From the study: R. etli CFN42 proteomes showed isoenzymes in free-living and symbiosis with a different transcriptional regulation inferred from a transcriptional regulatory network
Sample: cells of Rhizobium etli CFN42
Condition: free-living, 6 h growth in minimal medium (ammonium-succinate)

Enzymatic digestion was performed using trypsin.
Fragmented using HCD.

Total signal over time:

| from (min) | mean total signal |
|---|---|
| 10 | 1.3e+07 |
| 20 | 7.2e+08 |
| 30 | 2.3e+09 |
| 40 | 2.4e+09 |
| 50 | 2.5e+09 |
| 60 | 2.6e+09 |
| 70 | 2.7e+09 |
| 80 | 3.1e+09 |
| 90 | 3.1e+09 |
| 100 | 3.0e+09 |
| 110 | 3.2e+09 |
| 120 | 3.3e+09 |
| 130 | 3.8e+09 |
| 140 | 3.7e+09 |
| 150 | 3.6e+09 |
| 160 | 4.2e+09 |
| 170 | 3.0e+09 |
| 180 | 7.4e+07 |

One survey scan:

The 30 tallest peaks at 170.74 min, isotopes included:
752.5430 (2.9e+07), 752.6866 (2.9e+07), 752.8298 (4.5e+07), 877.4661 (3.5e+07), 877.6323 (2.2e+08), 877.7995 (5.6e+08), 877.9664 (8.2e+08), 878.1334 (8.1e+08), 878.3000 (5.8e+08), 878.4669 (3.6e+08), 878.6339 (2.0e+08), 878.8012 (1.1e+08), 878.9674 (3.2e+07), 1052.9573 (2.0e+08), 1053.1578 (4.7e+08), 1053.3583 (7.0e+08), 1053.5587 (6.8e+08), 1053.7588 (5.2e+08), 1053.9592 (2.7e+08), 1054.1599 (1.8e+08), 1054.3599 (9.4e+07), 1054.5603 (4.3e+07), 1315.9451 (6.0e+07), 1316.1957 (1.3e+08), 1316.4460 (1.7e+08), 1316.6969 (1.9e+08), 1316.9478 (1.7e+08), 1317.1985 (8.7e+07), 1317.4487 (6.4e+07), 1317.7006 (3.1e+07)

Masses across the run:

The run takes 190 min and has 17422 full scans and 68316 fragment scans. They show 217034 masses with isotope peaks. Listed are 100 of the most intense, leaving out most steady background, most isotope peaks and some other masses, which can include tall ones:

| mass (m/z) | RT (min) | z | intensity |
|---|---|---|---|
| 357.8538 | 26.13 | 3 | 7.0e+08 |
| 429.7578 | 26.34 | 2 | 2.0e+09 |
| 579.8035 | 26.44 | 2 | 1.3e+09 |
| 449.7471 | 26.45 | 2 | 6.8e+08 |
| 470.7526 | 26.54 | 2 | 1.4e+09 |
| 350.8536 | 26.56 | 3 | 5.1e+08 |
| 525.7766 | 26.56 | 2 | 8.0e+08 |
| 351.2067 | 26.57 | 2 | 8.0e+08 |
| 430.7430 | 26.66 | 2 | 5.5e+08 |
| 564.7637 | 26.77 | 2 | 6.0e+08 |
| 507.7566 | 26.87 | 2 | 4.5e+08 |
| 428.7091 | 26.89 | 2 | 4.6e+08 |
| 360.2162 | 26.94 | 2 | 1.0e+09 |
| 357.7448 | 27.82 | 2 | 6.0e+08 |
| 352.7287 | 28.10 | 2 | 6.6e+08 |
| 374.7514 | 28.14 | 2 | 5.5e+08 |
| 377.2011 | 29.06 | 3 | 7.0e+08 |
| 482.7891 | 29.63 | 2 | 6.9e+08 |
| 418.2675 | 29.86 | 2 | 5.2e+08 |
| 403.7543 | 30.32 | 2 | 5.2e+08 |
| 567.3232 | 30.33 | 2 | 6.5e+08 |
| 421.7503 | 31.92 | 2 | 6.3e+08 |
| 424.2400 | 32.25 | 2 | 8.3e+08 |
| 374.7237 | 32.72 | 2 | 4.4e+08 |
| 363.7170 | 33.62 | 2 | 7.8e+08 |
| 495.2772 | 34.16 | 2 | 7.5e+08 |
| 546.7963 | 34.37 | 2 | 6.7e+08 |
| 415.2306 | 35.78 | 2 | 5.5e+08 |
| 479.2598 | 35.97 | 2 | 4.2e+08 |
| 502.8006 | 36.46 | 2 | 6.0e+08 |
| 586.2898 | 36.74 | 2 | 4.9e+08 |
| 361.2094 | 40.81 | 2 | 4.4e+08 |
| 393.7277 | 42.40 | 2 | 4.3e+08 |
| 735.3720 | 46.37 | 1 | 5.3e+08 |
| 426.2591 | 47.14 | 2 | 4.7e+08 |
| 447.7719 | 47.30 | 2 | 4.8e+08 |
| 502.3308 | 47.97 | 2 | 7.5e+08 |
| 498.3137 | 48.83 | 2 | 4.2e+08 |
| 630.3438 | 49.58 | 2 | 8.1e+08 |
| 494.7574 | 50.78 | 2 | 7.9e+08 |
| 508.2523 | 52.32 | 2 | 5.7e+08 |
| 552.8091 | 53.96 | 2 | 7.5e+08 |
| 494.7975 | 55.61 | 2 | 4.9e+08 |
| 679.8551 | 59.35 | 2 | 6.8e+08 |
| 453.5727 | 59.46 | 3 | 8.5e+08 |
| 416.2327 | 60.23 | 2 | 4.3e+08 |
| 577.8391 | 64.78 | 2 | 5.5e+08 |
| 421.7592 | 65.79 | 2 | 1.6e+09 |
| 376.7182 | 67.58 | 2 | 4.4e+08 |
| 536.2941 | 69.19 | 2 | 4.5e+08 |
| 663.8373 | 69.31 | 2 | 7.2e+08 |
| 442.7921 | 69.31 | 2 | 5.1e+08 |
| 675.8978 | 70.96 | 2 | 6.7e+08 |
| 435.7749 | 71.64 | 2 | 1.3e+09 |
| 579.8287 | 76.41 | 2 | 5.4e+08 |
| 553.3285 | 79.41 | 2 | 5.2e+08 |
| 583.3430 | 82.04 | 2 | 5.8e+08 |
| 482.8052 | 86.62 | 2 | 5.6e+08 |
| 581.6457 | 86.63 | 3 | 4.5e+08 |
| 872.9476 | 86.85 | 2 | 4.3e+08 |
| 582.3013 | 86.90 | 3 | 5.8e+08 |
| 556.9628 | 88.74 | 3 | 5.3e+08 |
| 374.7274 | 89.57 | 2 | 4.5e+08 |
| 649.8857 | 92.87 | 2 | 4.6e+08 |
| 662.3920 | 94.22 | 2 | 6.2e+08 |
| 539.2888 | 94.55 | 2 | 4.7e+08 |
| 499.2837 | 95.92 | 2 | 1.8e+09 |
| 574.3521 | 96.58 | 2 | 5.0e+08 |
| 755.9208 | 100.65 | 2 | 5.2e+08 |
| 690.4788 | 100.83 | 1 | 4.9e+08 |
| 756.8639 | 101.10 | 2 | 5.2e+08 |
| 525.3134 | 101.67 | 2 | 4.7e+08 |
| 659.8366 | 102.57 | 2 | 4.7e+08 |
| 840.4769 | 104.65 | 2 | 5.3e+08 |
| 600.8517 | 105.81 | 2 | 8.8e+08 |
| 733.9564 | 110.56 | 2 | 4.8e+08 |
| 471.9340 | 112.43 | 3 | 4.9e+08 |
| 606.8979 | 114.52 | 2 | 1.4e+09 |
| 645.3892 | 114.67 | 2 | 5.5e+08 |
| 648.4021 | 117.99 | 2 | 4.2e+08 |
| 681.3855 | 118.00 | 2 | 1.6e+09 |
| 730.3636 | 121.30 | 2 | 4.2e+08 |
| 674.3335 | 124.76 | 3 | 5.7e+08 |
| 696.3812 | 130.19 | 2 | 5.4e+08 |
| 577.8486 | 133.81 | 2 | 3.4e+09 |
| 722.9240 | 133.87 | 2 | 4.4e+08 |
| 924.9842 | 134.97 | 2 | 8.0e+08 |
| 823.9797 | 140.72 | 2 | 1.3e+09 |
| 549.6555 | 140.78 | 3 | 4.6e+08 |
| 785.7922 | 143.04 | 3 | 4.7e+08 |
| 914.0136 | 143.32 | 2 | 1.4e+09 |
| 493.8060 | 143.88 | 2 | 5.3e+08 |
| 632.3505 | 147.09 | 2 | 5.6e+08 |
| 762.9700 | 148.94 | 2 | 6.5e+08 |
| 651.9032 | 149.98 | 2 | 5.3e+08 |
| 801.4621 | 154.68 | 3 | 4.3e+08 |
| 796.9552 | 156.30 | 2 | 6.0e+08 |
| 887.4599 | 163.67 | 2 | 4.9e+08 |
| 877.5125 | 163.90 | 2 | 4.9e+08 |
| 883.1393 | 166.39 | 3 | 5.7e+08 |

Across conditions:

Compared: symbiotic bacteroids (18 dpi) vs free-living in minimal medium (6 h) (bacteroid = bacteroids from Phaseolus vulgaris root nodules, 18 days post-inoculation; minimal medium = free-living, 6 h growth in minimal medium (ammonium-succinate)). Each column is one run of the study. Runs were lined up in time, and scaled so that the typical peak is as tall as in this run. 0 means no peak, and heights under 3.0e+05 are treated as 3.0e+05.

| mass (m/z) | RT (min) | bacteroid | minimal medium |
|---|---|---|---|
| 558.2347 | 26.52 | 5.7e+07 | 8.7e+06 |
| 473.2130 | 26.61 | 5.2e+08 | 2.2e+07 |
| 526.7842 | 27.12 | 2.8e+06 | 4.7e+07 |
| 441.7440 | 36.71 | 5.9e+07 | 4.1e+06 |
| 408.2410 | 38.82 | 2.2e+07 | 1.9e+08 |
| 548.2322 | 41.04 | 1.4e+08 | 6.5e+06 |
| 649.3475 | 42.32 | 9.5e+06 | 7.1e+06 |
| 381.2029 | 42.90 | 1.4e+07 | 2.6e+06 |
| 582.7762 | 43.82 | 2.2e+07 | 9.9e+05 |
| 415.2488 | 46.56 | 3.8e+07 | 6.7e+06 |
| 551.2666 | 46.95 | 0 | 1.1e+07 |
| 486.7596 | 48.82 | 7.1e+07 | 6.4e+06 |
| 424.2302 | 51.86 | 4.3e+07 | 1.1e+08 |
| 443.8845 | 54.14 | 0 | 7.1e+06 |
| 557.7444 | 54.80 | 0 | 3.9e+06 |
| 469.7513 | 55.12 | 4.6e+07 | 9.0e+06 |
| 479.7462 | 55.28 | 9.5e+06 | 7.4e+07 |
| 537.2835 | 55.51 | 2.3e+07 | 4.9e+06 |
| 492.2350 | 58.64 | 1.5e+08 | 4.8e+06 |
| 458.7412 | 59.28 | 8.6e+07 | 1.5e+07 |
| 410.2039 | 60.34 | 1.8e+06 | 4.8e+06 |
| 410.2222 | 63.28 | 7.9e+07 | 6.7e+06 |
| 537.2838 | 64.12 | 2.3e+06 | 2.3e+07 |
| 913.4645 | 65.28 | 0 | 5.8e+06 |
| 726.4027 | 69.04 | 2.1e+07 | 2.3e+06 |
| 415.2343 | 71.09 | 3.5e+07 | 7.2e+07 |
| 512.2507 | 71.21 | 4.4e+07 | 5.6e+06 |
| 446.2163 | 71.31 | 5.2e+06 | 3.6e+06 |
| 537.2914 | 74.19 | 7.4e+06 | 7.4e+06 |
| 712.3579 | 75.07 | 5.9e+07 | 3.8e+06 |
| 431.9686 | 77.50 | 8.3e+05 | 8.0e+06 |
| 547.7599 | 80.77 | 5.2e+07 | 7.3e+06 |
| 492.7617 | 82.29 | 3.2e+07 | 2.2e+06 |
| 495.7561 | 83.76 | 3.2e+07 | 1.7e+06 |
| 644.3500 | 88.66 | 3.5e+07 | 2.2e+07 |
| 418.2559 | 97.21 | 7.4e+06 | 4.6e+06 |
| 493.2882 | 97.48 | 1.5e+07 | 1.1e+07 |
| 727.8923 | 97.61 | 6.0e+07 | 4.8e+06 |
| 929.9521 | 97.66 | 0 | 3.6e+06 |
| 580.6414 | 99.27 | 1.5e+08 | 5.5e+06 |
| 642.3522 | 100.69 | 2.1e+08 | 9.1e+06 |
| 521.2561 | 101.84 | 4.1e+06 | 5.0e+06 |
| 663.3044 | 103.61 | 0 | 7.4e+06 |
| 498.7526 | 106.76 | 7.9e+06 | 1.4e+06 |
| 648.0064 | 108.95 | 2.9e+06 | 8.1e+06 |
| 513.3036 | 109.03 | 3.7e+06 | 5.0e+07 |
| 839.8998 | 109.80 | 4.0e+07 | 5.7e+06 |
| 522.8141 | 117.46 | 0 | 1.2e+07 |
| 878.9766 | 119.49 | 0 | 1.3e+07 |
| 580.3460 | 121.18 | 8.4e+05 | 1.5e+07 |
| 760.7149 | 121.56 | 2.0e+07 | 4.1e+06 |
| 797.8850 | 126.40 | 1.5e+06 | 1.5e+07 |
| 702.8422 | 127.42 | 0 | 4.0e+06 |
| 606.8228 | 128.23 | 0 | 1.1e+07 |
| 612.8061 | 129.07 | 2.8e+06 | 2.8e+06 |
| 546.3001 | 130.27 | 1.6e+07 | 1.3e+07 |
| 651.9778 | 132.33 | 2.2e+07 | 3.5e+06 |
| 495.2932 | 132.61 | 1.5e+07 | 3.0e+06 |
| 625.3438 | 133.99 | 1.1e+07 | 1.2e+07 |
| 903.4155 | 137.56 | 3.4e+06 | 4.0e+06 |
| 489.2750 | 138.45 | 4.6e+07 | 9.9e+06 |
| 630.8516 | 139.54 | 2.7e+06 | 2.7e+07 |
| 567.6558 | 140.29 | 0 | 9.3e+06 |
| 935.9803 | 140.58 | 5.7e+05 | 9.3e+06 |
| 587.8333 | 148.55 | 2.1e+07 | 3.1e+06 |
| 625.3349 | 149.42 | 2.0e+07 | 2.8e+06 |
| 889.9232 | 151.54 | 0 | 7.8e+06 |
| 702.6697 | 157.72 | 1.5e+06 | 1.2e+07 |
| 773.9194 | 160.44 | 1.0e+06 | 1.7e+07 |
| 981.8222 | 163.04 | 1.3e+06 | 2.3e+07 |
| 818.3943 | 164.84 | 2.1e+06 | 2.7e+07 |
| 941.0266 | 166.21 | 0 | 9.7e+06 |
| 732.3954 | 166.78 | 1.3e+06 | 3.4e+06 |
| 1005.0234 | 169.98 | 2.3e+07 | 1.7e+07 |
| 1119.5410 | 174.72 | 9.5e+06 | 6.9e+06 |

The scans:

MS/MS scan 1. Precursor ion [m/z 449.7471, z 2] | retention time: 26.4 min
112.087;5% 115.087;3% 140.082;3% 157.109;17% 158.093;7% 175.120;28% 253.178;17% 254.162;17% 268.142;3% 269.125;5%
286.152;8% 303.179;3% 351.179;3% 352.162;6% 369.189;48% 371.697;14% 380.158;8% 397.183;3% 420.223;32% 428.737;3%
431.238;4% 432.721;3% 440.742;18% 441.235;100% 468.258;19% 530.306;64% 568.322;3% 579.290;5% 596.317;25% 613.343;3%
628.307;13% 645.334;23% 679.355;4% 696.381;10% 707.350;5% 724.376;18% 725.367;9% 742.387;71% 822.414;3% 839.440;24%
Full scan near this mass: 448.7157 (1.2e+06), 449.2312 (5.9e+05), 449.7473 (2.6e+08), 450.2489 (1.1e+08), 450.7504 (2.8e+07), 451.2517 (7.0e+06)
Match: RPDVQQR, probability 0.99
From: Large ribosomal subunit protein uL30 (rpmD, Q2K9J8)
Fragment assignments:
112.087	R-NH3 immonium
157.109	y(1)-H2O+
158.093	y(1)-NH3+
175.120	y(1)+
254.162	b(2)+
286.152	y(2)-NH3+
303.179	y(2)+
351.179	b(3)-H2O+
352.162	b(3)-NH3+
369.189	b(3)+
371.697	y(6)++
431.238	y(3)+
440.742	prec-H2O++
441.235	prec-NH3++
468.258	b(4)+
530.306	y(4)+
568.322	a(5)+
579.290	b(5)-NH3+
596.317	b(5)+
628.307	y(5)-NH3+
645.334	y(5)+
696.381	a(6)+
707.350	b(6)-NH3+
724.376	b(6)+
725.367	y(6)-NH3+
742.387	y(6)+

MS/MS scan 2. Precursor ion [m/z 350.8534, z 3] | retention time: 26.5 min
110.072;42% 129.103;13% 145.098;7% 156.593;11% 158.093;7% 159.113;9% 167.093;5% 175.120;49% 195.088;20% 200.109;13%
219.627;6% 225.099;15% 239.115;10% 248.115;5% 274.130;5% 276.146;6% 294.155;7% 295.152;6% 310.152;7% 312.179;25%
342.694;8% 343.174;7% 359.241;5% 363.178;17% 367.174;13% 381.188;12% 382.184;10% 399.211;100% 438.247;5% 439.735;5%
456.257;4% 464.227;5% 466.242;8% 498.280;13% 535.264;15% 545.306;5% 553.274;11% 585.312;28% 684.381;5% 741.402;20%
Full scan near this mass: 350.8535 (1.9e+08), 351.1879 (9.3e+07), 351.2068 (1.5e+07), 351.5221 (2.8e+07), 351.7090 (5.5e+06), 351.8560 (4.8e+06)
Match: ATHGVSVSHR, probability 0.99
From: Large ribosomal subunit protein uL3 (rplC, Q2K9L6)
Fragment assignments:
110.072	H immonium
145.098	a(2)+
156.593	y(2)++
158.093	y(1)-NH3+
167.093	internal HG-CO
175.120	y(1)+
195.088	internal HG
200.109	y(3)++
225.099	internal SH
239.115	internal TH
294.155	internal HGV
295.152	y(2)-NH3+
310.152	b(3)+
312.179	y(2)+
342.694	y(6)++
367.174	b(4)+
381.188	internal HGVS
382.184	y(3)-NH3+
399.211	y(3)+
438.247	a(5)+
439.735	y(8)++
466.242	b(5)+
498.280	y(4)+
535.264	b(6)-H2O+
553.274	b(6)+
585.312	y(5)+
684.381	y(6)+
741.402	y(7)+

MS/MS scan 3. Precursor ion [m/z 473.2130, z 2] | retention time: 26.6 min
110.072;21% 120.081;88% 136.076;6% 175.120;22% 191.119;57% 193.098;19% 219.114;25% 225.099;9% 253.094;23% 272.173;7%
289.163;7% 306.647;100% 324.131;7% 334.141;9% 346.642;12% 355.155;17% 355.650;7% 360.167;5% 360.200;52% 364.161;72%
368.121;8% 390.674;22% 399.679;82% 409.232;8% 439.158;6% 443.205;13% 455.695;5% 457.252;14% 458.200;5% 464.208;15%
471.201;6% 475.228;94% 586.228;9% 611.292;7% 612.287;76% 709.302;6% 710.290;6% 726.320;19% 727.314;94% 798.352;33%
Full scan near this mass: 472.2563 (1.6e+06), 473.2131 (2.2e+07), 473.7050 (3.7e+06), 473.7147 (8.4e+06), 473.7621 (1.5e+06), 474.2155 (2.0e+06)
Match: FADHDANR, probability 0.99
From: Phosphatase protein (RHE_CH03318, Q2K504)
Fragment assignments:
110.072	H immonium
120.081	F immonium
175.120	y(1)+
191.119	a(2)+
219.114	b(2)+
225.099	internal DH-CO
253.094	internal DH
289.163	y(2)+
306.647	y(5)++
324.131	internal ADH
334.141	b(3)+
355.155	y(6)-H2O++
355.650	y(6)-NH3++
360.200	y(3)+
364.161	y(6)++
368.121	internal DHD
390.674	y(7)-H2O++
399.679	y(7)++
439.158	internal ADHD
443.205	a(4)+
458.200	y(4)-NH3+
464.208	prec-H2O++
471.201	b(4)+
475.228	y(4)+
586.228	b(5)+
612.287	y(5)+
709.302	y(6)-H2O+
710.290	y(6)-NH3+
727.314	y(6)+
798.352	y(7)+

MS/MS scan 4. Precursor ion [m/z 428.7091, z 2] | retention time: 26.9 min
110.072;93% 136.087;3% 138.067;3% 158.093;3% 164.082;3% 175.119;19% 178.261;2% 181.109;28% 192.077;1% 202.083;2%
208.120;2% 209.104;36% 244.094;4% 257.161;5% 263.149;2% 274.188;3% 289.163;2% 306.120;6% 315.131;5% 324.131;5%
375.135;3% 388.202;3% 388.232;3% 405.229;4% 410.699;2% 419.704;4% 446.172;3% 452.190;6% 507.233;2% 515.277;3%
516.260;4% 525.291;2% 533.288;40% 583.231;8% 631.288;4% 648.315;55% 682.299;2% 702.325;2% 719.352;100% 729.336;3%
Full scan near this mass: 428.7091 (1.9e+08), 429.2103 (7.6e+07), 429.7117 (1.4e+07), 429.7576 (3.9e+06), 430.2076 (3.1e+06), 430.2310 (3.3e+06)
Match: HADQMVR, probability 0.99
From: Large ribosomal subunit protein uL1 (rplA, Q2K9M7)
Fragment assignments:
110.072	H immonium
158.093	y(1)-NH3+
175.119	y(1)+
181.109	a(2)+
209.104	b(2)+
244.094	internal DQ
257.161	y(2)-NH3+
274.188	y(2)+
306.120	b(3)-H2O+
315.131	internal ADQ
324.131	b(3)+
375.135	internal DQM
388.202	y(3)-NH3+
405.229	y(3)+
419.704	prec-H2O++
446.172	internal ADQM
452.190	b(4)+
515.277	y(4)-H2O+
516.260	y(4)-NH3+
533.288	y(4)+
583.231	b(5)+
631.288	y(5)-NH3+
648.315	y(5)+
682.299	b(6)+
702.325	y(6)-NH3+
719.352	y(6)+

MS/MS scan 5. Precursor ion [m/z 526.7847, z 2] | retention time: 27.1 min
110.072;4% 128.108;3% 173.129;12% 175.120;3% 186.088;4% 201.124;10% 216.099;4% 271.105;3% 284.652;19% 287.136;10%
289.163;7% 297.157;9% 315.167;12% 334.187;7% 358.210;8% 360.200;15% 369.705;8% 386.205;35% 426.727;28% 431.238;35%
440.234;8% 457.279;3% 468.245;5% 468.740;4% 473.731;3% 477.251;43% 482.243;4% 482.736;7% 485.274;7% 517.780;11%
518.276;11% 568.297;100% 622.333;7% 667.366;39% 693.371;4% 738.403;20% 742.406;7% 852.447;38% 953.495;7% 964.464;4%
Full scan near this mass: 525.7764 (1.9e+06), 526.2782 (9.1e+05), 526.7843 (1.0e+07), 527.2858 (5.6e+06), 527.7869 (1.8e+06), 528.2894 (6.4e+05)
Match: VTNAVHAAGGR, probability 0.99
From: Glycerol trinitrate reductase protein (nerA, Q2K5Z0)
Fragment assignments:
110.072	H immonium
173.129	a(2)+
175.120	y(1)+
186.088	internal NA
201.124	b(2)+
216.099	internal TN
284.652	y(6)++
287.136	internal TNA
289.163	y(3)+
297.157	b(3)-H2O+
315.167	b(3)+
334.187	y(7)++
358.210	a(4)+
360.200	y(4)+
369.705	y(8)++
386.205	b(4)+
426.727	y(9)++
431.238	y(5)+
457.279	a(5)+
468.245	b(5)-NH3+
468.740	y(10)-NH3++
477.251	y(10)++
485.274	b(5)+
517.780	prec-H2O++
518.276	prec-NH3++
568.297	y(6)+
622.333	b(6)+
667.366	y(7)+
693.371	b(7)+
738.403	y(8)+
852.447	y(9)+
953.495	y(10)+

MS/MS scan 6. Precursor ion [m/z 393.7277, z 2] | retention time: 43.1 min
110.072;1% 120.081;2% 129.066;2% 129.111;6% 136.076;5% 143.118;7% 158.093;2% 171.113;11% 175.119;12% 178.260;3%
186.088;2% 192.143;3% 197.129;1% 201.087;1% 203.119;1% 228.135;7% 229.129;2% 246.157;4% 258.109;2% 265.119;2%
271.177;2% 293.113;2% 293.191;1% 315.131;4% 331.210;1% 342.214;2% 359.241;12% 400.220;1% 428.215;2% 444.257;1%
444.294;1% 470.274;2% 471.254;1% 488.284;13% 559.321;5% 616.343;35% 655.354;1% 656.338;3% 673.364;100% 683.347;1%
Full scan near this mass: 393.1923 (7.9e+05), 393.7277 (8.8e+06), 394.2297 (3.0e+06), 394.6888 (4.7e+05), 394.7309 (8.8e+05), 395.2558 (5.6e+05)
Match: LGGAEIAR, probability 0.99
From: Small ribosomal subunit protein uS3 (rpsC, Q2K9L0)
Fragment assignments:
129.066	internal GA
143.118	a(2)+
158.093	y(1)-NH3+
171.113	b(2)+
175.119	y(1)+
186.088	internal GGA
201.087	internal AE
228.135	b(3)+
229.129	y(2)-NH3+
246.157	y(2)+
258.109	internal GAE
315.131	internal GGAE
342.214	y(3)-NH3+
359.241	y(3)+
400.220	a(5)+
428.215	b(5)+
470.274	y(4)-H2O+
471.254	y(4)-NH3+
488.284	y(4)+
559.321	y(5)+
616.343	y(6)+
655.354	y(7)-H2O+
656.338	y(7)-NH3+
673.364	y(7)+

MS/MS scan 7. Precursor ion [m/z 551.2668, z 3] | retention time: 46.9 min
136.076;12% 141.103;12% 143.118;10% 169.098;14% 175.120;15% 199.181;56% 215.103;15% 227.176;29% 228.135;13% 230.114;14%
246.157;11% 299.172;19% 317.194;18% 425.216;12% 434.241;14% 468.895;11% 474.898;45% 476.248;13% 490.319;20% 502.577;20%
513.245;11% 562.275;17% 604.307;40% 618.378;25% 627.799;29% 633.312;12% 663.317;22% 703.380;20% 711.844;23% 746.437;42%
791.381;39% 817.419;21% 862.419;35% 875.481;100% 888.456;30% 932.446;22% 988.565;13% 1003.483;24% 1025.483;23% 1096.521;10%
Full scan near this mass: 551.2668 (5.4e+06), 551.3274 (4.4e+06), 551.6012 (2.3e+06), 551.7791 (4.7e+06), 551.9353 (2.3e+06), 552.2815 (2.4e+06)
Match: AGTPAGTAYAGTAHYSR, probability 0.99
From: Hypothetical conserved protein (RHE_CH01516, Q2KA17)
Fragment assignments:
136.076	Y immonium
175.120	y(1)+
230.114	b(3)+
425.216	y(3)+
474.898	y(14)+++
513.245	y(9)++
562.275	y(4)+
627.799	y(12)++
633.312	y(5)+
663.317	y(13)++
711.844	y(14)++
791.381	y(7)+
862.419	y(8)+
1025.483	y(9)+
1096.521	y(10)+
Likely interfering peptide: VDANVQDVSR, charge 2, m/z 551.78; its peaks: b(2)+ 215.103, y(4)+ 476.248, y(5)+ 604.307, y(6)+ 703.380, y(7)+ 817.419, y(8)+ 888.456, y(9)+ 1003.483

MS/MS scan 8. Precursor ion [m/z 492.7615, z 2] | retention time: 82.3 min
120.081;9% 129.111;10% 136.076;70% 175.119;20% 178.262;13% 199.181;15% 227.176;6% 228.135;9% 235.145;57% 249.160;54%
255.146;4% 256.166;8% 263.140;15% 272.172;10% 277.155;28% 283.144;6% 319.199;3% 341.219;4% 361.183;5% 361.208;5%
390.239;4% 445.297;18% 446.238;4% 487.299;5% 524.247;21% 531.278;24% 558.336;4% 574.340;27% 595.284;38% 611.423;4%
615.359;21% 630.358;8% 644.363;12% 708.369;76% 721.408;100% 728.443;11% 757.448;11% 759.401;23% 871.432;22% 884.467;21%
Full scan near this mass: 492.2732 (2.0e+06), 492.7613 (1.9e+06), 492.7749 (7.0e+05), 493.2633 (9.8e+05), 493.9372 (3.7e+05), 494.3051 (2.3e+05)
Match: IYLAYADR, probability 0.99
From: Hypothetical conserved protein (RHE_CH00257, Q2KDK6)
Fragment assignments:
136.076	Y immonium
175.119	y(1)+
249.160	a(2)+
277.155	b(2)+
361.183	y(3)+
390.239	b(3)+
524.247	y(4)+
595.284	y(5)+
708.369	y(6)+
871.432	y(7)+
Likely interfering peptide: GGIIIPDTAK, charge 2, m/z 492.79; its peaks: b(3)+ 228.135, y(3)+ 319.199, b(4)+ 341.219, y(5)+ 531.278, y(6)+ 644.363, y(7)+ 757.448

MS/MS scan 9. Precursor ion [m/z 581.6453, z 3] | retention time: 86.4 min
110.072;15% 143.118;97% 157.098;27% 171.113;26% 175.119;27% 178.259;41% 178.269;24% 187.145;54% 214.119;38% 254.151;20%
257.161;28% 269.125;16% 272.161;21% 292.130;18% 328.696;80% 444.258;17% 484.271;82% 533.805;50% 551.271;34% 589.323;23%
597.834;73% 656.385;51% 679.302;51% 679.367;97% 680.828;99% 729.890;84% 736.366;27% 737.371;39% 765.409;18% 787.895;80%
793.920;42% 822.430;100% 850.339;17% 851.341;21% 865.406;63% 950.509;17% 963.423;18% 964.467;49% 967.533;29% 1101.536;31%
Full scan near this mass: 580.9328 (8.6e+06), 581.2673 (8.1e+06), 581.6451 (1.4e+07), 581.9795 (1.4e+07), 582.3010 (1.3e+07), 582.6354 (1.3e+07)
Match: VGGATYQVPVDVRPER, probability 0.99
From: Small ribosomal subunit protein uS7 (rpsG, Q2K9M0)
Fragment assignments:
157.098	b(2)+
175.119	y(1)+
214.119	b(3)+
292.130	internal YQ
328.696	y(5)++
484.271	y(8)++
533.805	y(9)++
589.323	y(10)-NH3++
597.834	y(10)++
656.385	y(5)+
679.367	y(11)++
729.890	y(12)++
765.409	y(13)++
793.920	y(14)++
822.430	y(15)++
950.509	y(8)-NH3+
967.533	y(8)+
Likely interfering peptide: GITISTAHVEYETPAR, charge 3, m/z 582.30; its peaks: b(2)+ 171.113, b(3)+ 272.161, y(4)+ 444.258, y(6)+ 736.366, y(7)+ 865.406, y(9)+ 1101.536

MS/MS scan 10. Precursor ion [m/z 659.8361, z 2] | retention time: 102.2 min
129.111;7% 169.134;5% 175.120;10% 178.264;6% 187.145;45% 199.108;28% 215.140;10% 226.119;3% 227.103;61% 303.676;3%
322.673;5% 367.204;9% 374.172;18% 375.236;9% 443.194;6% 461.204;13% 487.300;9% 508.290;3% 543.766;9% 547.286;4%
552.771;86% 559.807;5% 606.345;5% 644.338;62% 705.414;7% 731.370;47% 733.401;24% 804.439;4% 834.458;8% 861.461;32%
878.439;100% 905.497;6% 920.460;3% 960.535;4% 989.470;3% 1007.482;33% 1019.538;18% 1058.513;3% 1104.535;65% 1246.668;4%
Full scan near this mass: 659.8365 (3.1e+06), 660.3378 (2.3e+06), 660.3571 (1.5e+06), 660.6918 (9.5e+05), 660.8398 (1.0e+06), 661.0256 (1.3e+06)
Match: TLPEFSPGDTVR, probability 0.99
From: Large ribosomal subunit protein bL19 (rplS, Q2K379)
Fragment assignments:
175.120	y(1)+
187.145	a(2)+
199.108	internal PE-CO
215.140	b(2)+
227.103	internal PE
322.673	y(6)++
374.172	internal PEF
375.236	y(3)+
461.204	internal PEFS
543.766	y(10)-H2O++
547.286	y(5)+
552.771	y(10)++
644.338	y(6)+
731.370	y(7)+
878.439	y(8)+
989.470	y(9)-H2O+
1007.482	y(9)+
1104.535	y(10)+

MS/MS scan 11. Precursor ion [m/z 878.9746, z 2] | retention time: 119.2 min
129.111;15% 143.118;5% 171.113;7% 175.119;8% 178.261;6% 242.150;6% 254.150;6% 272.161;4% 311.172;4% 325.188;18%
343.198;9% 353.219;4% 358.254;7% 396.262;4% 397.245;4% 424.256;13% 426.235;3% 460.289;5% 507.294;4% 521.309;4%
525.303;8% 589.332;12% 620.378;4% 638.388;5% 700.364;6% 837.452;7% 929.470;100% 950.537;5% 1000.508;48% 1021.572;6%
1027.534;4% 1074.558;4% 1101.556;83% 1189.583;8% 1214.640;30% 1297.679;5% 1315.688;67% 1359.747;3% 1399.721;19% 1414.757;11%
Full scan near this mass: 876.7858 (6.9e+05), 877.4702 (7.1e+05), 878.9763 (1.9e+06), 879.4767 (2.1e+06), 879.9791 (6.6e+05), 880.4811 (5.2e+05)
Match: GIATVTLTAPQDEATIR, probability 0.99
From: Conjugal transfer protein F (trbF, Q2K2Q8)
Fragment assignments:
143.118	a(2)+
171.113	b(2)+
175.119	y(1)+
242.150	b(3)+
254.150	internal ATV-H2O
272.161	internal ATV
325.188	b(4)-H2O+
343.198	b(4)+
424.256	b(5)-H2O+
460.289	y(4)+
525.303	b(6)-H2O+
589.332	y(5)+
638.388	b(7)-H2O+
929.470	y(8)+
1000.508	y(9)+
1101.556	y(10)+
1214.640	y(11)+
1315.688	y(12)+
1414.757	y(13)+

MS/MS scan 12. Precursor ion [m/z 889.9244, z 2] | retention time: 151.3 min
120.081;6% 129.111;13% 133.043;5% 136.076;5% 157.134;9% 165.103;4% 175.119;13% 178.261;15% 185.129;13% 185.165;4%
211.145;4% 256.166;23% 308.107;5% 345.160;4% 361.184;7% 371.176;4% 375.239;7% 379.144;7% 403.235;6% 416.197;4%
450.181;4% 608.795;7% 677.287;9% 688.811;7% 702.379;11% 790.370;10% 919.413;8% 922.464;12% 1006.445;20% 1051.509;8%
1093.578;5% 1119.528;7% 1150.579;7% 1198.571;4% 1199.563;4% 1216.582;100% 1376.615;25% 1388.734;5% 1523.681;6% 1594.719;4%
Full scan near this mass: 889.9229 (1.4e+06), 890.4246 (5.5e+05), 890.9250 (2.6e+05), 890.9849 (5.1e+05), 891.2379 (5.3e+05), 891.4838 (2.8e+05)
Match: ALAFC[Carbamidomethyl]PLSELSNDADR, probability 0.99
From: Conjugal transfer protein E (trbE, Q2K2Q9)
Fragment assignments:
120.081	F immonium
133.043	C(cam) immonium
157.134	a(2)+
175.119	y(1)+
185.129	b(2)+
211.145	internal PL
256.166	b(3)+
308.107	internal FC[Carbamidomethyl]
361.184	y(3)+
371.176	internal C[Carbamidomethyl]PL
375.239	a(4)+
379.144	internal AFC[Carbamidomethyl]
403.235	b(4)+
608.795	y(11)++
677.287	y(6)+
688.811	y(12)++
790.370	y(7)+
919.413	y(8)+
1006.445	y(9)+
1119.528	y(10)+
1198.571	y(11)-H2O+
1199.563	y(11)-NH3+
1216.582	y(11)+
1376.615	y(12)+
1523.681	y(13)+
1594.719	y(14)+

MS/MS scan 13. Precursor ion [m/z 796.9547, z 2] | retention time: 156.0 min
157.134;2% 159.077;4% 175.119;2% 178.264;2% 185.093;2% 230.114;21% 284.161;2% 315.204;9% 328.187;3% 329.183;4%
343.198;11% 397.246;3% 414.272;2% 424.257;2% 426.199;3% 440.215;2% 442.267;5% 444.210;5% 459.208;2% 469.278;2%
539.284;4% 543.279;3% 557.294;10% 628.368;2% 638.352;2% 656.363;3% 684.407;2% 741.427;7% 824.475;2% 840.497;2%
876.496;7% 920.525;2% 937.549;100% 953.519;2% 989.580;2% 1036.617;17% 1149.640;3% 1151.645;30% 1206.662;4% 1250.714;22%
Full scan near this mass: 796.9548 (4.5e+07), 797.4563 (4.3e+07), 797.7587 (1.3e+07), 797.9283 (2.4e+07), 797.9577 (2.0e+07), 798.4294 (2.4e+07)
Match: TGAIVDVPVGPELLGR, probability 0.99
From: ATP synthase subunit alpha (atpA, Q2K3G8)
Fragment assignments:
159.077	b(2)+
175.119	y(1)+
230.114	b(3)+
315.204	a(4)+
328.187	internal IVD
343.198	b(4)+
414.272	a(5)+
424.257	b(5)-H2O+
442.267	b(5)+
469.278	y(9)++
539.284	b(6)-H2O+
557.294	b(6)+
628.368	a(7)+
638.352	b(7)-H2O+
656.363	b(7)+
684.407	y(6)+
741.427	y(7)+
840.497	y(8)+
920.525	y(9)-NH3+
937.549	y(9)+
1036.617	y(10)+
1151.645	y(11)+
1250.714	y(12)+

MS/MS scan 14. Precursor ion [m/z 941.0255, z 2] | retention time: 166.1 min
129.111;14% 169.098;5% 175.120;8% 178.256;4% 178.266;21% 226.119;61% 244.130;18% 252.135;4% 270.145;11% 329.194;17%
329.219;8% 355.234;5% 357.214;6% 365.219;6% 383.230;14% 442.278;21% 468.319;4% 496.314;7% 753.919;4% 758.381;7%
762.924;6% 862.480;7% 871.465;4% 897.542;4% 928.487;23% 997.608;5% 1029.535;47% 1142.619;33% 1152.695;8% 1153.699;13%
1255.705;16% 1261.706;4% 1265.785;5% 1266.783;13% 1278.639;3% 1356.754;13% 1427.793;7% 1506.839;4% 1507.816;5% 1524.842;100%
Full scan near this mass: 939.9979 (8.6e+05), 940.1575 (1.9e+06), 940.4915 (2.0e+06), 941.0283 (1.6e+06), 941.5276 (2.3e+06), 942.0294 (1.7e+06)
Match: GSVIPATLITGLNSDLPGR, probability 0.90; alternatively GSVIPATLITGINSDLPGR, probability 0.10
From: Conjugal transfer protein I (trbI, Q2K2Q2)
Fragment assignments, taking the likeliest candidate:
169.098	internal PA
175.120	y(1)+
226.119	b(3)-H2O+
244.130	b(3)+
252.135	internal PAT-H2O
270.145	internal PAT
329.194	y(3)+
329.219	a(4)+
357.214	b(4)+
383.230	internal IPAT
442.278	y(4)+
496.314	internal PATLI
753.919	y(15)-H2O++
758.381	y(7)+
762.924	y(15)++
871.465	y(8)+
928.487	y(9)+
1029.535	y(10)+
1142.619	y(11)+
1255.705	y(12)+
1356.754	y(13)+
1427.793	y(14)+
1506.839	y(15)-H2O+
1507.816	y(15)-NH3+
1524.842	y(15)+

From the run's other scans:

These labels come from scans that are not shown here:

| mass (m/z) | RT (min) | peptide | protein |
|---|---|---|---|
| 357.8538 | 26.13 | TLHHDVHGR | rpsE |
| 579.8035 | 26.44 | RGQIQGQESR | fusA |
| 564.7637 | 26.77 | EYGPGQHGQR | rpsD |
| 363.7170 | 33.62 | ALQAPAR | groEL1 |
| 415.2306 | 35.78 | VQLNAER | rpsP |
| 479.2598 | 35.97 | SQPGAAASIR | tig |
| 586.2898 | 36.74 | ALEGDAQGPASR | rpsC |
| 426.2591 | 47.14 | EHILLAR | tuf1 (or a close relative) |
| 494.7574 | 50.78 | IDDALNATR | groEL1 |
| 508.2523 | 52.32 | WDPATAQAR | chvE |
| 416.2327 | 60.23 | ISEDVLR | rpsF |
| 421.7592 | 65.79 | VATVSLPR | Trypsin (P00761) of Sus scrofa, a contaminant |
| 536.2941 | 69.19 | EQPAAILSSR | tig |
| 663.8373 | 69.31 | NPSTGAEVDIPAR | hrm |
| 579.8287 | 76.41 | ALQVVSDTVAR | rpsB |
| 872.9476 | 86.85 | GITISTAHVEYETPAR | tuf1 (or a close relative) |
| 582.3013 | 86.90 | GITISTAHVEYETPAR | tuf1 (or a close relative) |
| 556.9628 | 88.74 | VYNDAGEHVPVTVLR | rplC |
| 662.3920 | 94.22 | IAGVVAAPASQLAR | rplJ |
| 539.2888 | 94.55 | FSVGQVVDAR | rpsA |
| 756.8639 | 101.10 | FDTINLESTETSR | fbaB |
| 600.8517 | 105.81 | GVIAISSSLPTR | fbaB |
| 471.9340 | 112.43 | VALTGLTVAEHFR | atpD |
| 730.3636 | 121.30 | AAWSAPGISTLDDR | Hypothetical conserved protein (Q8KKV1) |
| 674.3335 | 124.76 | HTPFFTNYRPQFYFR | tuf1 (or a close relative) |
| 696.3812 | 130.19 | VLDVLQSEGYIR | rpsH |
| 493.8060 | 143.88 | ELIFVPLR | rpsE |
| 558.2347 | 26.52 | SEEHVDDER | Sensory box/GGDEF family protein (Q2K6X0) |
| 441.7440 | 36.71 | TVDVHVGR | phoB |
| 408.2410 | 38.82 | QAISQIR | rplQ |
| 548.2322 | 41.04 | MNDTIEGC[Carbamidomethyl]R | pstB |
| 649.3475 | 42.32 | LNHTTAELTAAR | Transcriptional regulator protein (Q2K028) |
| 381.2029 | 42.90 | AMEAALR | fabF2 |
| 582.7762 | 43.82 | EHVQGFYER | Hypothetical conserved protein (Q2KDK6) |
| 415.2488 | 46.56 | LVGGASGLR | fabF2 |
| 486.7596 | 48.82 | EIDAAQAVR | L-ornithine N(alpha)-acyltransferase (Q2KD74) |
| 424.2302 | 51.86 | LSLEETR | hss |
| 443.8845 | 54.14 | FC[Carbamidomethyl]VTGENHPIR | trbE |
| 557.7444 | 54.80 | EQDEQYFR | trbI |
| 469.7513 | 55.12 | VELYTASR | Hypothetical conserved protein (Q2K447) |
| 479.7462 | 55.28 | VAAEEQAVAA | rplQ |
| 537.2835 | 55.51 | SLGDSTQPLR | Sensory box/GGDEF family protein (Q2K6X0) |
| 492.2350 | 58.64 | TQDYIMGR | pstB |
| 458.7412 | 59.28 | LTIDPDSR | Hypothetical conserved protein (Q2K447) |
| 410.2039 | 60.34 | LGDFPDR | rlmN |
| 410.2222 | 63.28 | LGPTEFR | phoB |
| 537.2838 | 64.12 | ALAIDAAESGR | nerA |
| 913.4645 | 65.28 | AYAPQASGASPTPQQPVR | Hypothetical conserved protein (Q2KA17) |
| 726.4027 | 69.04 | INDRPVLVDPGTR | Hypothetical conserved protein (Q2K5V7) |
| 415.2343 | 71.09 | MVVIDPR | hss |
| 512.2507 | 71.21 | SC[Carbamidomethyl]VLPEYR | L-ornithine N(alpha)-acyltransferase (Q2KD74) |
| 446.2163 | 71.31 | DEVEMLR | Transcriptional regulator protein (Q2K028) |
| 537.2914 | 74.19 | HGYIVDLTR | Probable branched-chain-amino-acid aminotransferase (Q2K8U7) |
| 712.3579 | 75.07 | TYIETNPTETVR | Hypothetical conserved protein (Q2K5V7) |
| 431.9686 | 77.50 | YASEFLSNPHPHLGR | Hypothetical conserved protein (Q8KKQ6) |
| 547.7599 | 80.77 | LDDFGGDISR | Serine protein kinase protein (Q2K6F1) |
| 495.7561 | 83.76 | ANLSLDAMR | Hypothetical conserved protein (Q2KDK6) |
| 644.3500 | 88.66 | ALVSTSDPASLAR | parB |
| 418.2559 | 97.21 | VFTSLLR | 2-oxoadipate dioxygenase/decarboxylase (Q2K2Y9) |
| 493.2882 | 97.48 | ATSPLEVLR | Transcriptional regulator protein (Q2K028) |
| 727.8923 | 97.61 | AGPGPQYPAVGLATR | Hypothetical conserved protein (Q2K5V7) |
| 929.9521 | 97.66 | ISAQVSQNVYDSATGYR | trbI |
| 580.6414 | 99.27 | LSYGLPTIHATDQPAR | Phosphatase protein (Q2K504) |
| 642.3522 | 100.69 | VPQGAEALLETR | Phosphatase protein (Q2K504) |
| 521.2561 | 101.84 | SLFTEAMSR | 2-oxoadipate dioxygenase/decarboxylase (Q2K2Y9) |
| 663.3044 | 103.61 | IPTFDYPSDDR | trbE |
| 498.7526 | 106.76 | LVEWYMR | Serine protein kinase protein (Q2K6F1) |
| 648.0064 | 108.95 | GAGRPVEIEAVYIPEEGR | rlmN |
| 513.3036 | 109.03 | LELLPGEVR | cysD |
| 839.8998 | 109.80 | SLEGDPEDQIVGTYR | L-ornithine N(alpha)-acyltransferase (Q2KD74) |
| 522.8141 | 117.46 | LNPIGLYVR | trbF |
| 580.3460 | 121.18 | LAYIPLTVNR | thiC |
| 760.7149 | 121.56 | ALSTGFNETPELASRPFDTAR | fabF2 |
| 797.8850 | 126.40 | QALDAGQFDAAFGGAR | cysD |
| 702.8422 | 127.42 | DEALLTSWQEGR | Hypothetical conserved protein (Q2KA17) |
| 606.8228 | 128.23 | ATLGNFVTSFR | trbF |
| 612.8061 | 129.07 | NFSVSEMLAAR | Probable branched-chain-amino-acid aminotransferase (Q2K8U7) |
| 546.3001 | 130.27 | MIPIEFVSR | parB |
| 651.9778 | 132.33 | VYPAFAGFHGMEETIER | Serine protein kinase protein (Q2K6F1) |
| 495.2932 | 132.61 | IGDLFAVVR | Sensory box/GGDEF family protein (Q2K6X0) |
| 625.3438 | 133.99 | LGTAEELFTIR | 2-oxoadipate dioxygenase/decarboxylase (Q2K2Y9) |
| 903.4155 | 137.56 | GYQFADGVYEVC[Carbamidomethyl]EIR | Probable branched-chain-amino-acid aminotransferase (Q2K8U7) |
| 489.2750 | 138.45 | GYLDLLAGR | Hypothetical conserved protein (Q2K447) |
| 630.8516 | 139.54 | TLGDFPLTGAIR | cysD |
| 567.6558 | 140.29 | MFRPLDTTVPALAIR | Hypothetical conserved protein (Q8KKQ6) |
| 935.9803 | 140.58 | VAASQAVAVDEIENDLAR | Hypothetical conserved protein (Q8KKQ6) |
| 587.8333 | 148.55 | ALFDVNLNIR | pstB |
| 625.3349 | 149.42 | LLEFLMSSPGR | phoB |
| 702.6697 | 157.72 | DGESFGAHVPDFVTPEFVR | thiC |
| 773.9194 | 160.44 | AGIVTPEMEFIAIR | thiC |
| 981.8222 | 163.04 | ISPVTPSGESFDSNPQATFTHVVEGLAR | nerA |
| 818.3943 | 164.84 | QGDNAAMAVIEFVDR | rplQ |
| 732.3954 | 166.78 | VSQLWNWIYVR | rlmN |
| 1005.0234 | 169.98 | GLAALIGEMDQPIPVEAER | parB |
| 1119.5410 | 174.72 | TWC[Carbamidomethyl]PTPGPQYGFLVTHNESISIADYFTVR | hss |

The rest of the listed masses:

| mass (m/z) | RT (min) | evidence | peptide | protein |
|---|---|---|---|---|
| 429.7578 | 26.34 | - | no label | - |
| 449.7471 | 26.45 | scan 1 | RPDVQQR | rpmD |
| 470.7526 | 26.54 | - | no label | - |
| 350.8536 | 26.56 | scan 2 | ATHGVSVSHR | rplC |
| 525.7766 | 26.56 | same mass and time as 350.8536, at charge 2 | ATHGVSVSHR | rplC |
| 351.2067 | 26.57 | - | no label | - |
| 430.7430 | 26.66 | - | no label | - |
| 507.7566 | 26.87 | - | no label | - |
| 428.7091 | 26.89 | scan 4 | HADQMVR | rplA |
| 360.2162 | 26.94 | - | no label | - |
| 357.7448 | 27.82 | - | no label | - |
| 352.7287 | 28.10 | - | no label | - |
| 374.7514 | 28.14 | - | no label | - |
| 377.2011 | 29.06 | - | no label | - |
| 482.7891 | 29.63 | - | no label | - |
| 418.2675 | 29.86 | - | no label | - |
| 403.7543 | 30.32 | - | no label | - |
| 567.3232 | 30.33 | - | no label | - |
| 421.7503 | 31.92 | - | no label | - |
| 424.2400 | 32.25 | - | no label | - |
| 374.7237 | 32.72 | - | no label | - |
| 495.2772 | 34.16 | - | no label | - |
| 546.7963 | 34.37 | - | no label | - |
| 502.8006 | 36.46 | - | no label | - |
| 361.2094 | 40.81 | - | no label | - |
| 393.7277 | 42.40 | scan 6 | LGGAEIAR | rpsC |
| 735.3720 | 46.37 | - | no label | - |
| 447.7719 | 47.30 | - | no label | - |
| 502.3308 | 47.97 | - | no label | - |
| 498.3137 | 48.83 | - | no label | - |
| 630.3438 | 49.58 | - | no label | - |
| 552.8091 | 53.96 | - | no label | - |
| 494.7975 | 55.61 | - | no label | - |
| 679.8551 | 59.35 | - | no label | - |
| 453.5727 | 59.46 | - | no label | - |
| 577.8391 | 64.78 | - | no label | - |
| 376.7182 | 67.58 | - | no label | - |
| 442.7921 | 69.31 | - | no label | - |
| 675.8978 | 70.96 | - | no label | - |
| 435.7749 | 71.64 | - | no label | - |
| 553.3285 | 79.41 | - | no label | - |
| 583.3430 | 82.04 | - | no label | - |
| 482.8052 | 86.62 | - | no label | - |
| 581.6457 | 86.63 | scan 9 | VGGATYQVPVDVRPER | rpsG |
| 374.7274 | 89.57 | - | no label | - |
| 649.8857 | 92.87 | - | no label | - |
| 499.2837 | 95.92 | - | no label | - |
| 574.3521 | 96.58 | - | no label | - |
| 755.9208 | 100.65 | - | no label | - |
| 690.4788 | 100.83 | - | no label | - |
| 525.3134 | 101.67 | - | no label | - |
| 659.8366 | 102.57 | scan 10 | TLPEFSPGDTVR | rplS |
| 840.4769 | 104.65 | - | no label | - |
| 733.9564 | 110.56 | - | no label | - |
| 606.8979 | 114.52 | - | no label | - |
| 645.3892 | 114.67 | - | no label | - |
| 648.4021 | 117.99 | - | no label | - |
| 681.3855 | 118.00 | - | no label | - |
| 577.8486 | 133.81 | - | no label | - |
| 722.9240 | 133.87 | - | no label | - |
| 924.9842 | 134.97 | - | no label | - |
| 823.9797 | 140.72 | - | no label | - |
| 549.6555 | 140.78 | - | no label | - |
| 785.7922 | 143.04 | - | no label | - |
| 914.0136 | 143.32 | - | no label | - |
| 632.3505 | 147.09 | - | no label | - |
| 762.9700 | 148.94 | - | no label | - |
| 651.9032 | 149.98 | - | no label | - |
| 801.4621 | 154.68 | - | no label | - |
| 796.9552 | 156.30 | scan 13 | TGAIVDVPVGPELLGR | atpA |
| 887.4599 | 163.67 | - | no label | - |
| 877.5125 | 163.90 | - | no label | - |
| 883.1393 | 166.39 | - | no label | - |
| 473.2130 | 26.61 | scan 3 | FADHDANR | Phosphatase protein (Q2K504) |
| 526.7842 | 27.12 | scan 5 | VTNAVHAAGGR | nerA |
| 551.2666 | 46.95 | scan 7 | AGTPAGTAYAGTAHYSR | Hypothetical conserved protein (Q2KA17) |
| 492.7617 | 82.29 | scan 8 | IYLAYADR | Hypothetical conserved protein (Q2KDK6) |
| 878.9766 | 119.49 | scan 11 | GIATVTLTAPQDEATIR | trbF |
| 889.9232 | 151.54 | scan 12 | ALAFC[Carbamidomethyl]PLSELSNDADR | trbE |
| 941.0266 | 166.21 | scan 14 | GSVIPATLITGLNSDLPGR | trbI |

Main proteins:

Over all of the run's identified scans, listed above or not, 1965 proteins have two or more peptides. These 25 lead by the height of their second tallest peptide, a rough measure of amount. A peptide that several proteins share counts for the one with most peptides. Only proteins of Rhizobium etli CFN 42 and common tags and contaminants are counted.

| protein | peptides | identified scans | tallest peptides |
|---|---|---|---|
| Chaperonin GroEL 1 (groEL1, Q2KBZ7) | 19 | 48 | 1.8e+09 7.9e+08 7.8e+08 |
| Elongation factor Tu 1 (tuf1, Q2K9N2) | 39 | 172 | 5.8e+08 5.7e+08 4.7e+08 |
| Small ribosomal subunit protein uS5 (rpsE, Q2K9J9) | 10 | 23 | 7.0e+08 5.3e+08 3.7e+08 |
| Fructose-bisphosphate aldolase (fbaB, Q2K4I0) | 14 | 63 | 8.8e+08 5.2e+08 3.0e+08 |
| Large ribosomal subunit protein uL3 (rplC, Q2K9L6) | 9 | 64 | 5.3e+08 5.1e+08 3.9e+08 |
| Small ribosomal subunit protein uS3 (rpsC, Q2K9L0) | 12 | 28 | 4.9e+08 4.3e+08 3.9e+08 |
| Elongation factor G (fusA, Q2K9L9) | 22 | 90 | 1.3e+09 4.2e+08 2.3e+08 |
| Trigger factor (tig, Q2K952) | 8 | 22 | 4.5e+08 4.2e+08 2.8e+08 |
| Large ribosomal subunit protein bL19 (rplS, Q2K379) | 8 | 76 | 4.7e+08 4.0e+08 3.3e+08 |
| 30S ribosomal protein S1 (rpsA, Q2KE13) | 20 | 57 | 4.7e+08 3.9e+08 3.3e+08 |
| Small ribosomal subunit protein uS7 (rpsG, Q2K9M0) | 14 | 57 | 4.5e+08 3.9e+08 2.6e+08 |
| ATP synthase subunit beta (atpD, Q2K3H0) | 24 | 212 | 4.9e+08 3.5e+08 2.5e+08 |
| Trypsin (P00761, Sus scrofa), a common contaminant | 18 | 87 | 1.6e+09 3.5e+08 3.4e+08 |
| Phosphoenolpyruvate carboxykinase (ATP) (pckA, Q2KE66) | 33 | 150 | 3.7e+08 3.4e+08 1.9e+08 |
| Small ribosomal subunit protein uS2 (rpsB, Q2K8Y7) | 22 | 92 | 5.4e+08 3.4e+08 2.6e+08 |
| ATP synthase subunit alpha (atpA, Q2K3G8) | 16 | 75 | 6.0e+08 3.3e+08 1.8e+08 |
| Hypothetical conserved protein (RHE_PD00022, Q8KKV1) | 5 | 28 | 4.2e+08 3.2e+08 2.7e+08 |
| Large ribosomal subunit protein uL1 (rplA, Q2K9M7) | 4 | 21 | 4.6e+08 3.1e+08 7.7e+07 |
| Small ribosomal subunit protein uS4 (rpsD, Q2K7U4) | 12 | 47 | 6.0e+08 3.0e+08 2.9e+08 |
| DNA-directed RNA polymerase subunit alpha (rpoA, Q2K9J2) | 9 | 29 | 3.6e+08 3.0e+08 2.1e+08 |
| Elongation factor Ts (tsf, Q2K8Y6) | 10 | 47 | 3.0e+08 2.9e+08 1.0e+08 |
| General L-amino acid ABC transporter, substrate-binding protein (aapJ, Q2K902) | 14 | 49 | 3.6e+08 2.7e+08 1.5e+08 |
| Large ribosomal subunit protein uL14 (rplN, Q2K9K6) | 7 | 17 | 3.8e+08 2.7e+08 1.5e+07 |
| Small ribosomal subunit protein bS6 (rpsF, Q2KA93) | 8 | 15 | 4.3e+08 2.7e+08 1.4e+08 |
| UDP-glucose 6-dehydrogenase (rkpK, Q2K584) | 18 | 78 | 2.5e+08 2.3e+08 1.7e+08 |

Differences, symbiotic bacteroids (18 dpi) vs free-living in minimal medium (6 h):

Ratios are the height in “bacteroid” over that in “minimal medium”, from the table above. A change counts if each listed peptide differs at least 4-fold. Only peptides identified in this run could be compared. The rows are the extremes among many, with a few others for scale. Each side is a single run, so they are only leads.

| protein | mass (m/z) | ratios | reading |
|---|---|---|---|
| Phosphatase protein (RHE_CH03318, Q2K504) | 473.2130, 642.3522, 580.6414 | 24, 23, 27 | higher in bacteroid |
| Phosphate import ATP-binding protein PstB (pstB, Q2KCV5) | 548.2322, 492.2350, 587.8333 | 22, 31, 6.8 | higher in bacteroid |
| Hypothetical conserved protein (RHE_CH00257, Q2KDK6) | 492.7617, 495.7561, 582.7762 | 15, 19, 22 | higher in bacteroid |
| Hypothetical conserved protein (RHE_CH03012, Q2K5V7) | 727.8923, 712.3579, 726.4027 | 12, 16, 9.1 | higher in bacteroid |
| Phosphate regulon transcriptional regulatory protein PhoB (phoB, Q2KCV3) | 410.2222, 441.7440, 625.3349 | 12, 14, 7.1 | higher in bacteroid |
| L-ornithine N(alpha)-acyltransferase (RHE_CH00390, Q2KD74) | 486.7596, 839.8998, 512.2507 | 11, 7, 7.9 | higher in bacteroid |
| Serine protein kinase protein (RHE_CH02817, Q2K6F1) | 547.7599, 651.9778, 498.7526 | 7.1, 6.3, 5.6 | higher in bacteroid |
| 3-oxoacyl-[acyl-carrier-protein] synthase 2 (fabF2, Q2K8D2) | 415.2488, 760.7149, 381.2029 | 5.7, 4.9, 5.4 | higher in bacteroid |
| Hypothetical conserved protein (RHE_CH03634, Q2K447) | 458.7412, 489.2750, 469.7513 | 5.7, 4.6, 5.1 | higher in bacteroid |
| Sensory box/GGDEF family protein (RHE_CH02645, Q2K6X0) | 558.2347, 537.2835, 495.2932 | 6.6, 4.7, 5 | higher in bacteroid |
| Transcriptional regulator protein (RHE_PE00034, Q2K028) | 493.2882, 649.3475, 446.2163 | 1.4, 1.3, 1.4 | no clear change |
| Chromosome partitioning protein B (parB, Q2K2S4) | 644.3500, 1005.0234, 546.3001 | 1.6, 1.4, 1.2 | no clear change |
| Probable branched-chain-amino-acid aminotransferase (RHE_CH01953, Q2K8U7) | 537.2914, 903.4155, 612.8061 | 1, 0.85, 1 | no clear change |
| 2-oxoadipate dioxygenase/decarboxylase (RHE_CH04053, Q2K2Y9) | 625.3438, 521.2561, 418.2559 | 0.92, 0.82, 1.6 | no clear change |
| Homospermidine synthase protein (hss, Q2K4C7) | 424.2302, 415.2343, 1119.5410 | 0.39, 0.49, 1.4 | no clear change |
| Dual-specificity RNA methyltransferase RlmN (rlmN, Q2K3B1) | 648.0064, 410.2039, 732.3954 | 0.36, 0.38, 0.38 | no clear change |
| Large ribosomal subunit protein bL17 (rplQ, Q2K9J1) | 408.2410, 479.7462, 818.3943 | 0.12, 0.13, 0.078 | lower in bacteroid |
| Sulfate adenylyltransferase subunit 2 (cysD, Q2KB48) | 513.3036, 630.8516, 797.8850 | 0.074, 0.1, 0.1 | lower in bacteroid |
| Conjugal transfer protein I (trbI, Q2K2Q2) | 941.0266, 557.7444, 929.9521 | under 0.031, under 0.077, under 0.083 | lower in bacteroid, where it was not detected |
| Hypothetical conserved protein (RHE_PD00325, Q8KKQ6) | 567.6558, 935.9803, 431.9686 | under 0.032, 0.061, 0.1 | lower in bacteroid |
| Glycerol trinitrate reductase protein (nerA, Q2K5Z0) | 526.7842, 981.8222, 537.2838 | 0.06, 0.057, 0.1 | lower in bacteroid |
| Phosphomethylpyrimidine synthase (thiC, Q2K206) | 773.9194, 580.3460, 702.6697 | 0.059, 0.056, 0.12 | lower in bacteroid |
| Hypothetical conserved protein (RHE_CH01516, Q2KA17) | 551.2666, 913.4645, 702.8422 | under 0.027, under 0.052, under 0.075 | lower in bacteroid, where it was not detected |
| Conjugal transfer protein E (trbE, Q2K2Q9) | 889.9232, 663.3044, 443.8845 | under 0.038, under 0.041, under 0.042 | lower in bacteroid, where it was not detected |
| Conjugal transfer protein F (trbF, Q2K2Q8) | 878.9766, 522.8141, 606.8228 | under 0.023, under 0.025, under 0.027 | lower in bacteroid, where it was not detected |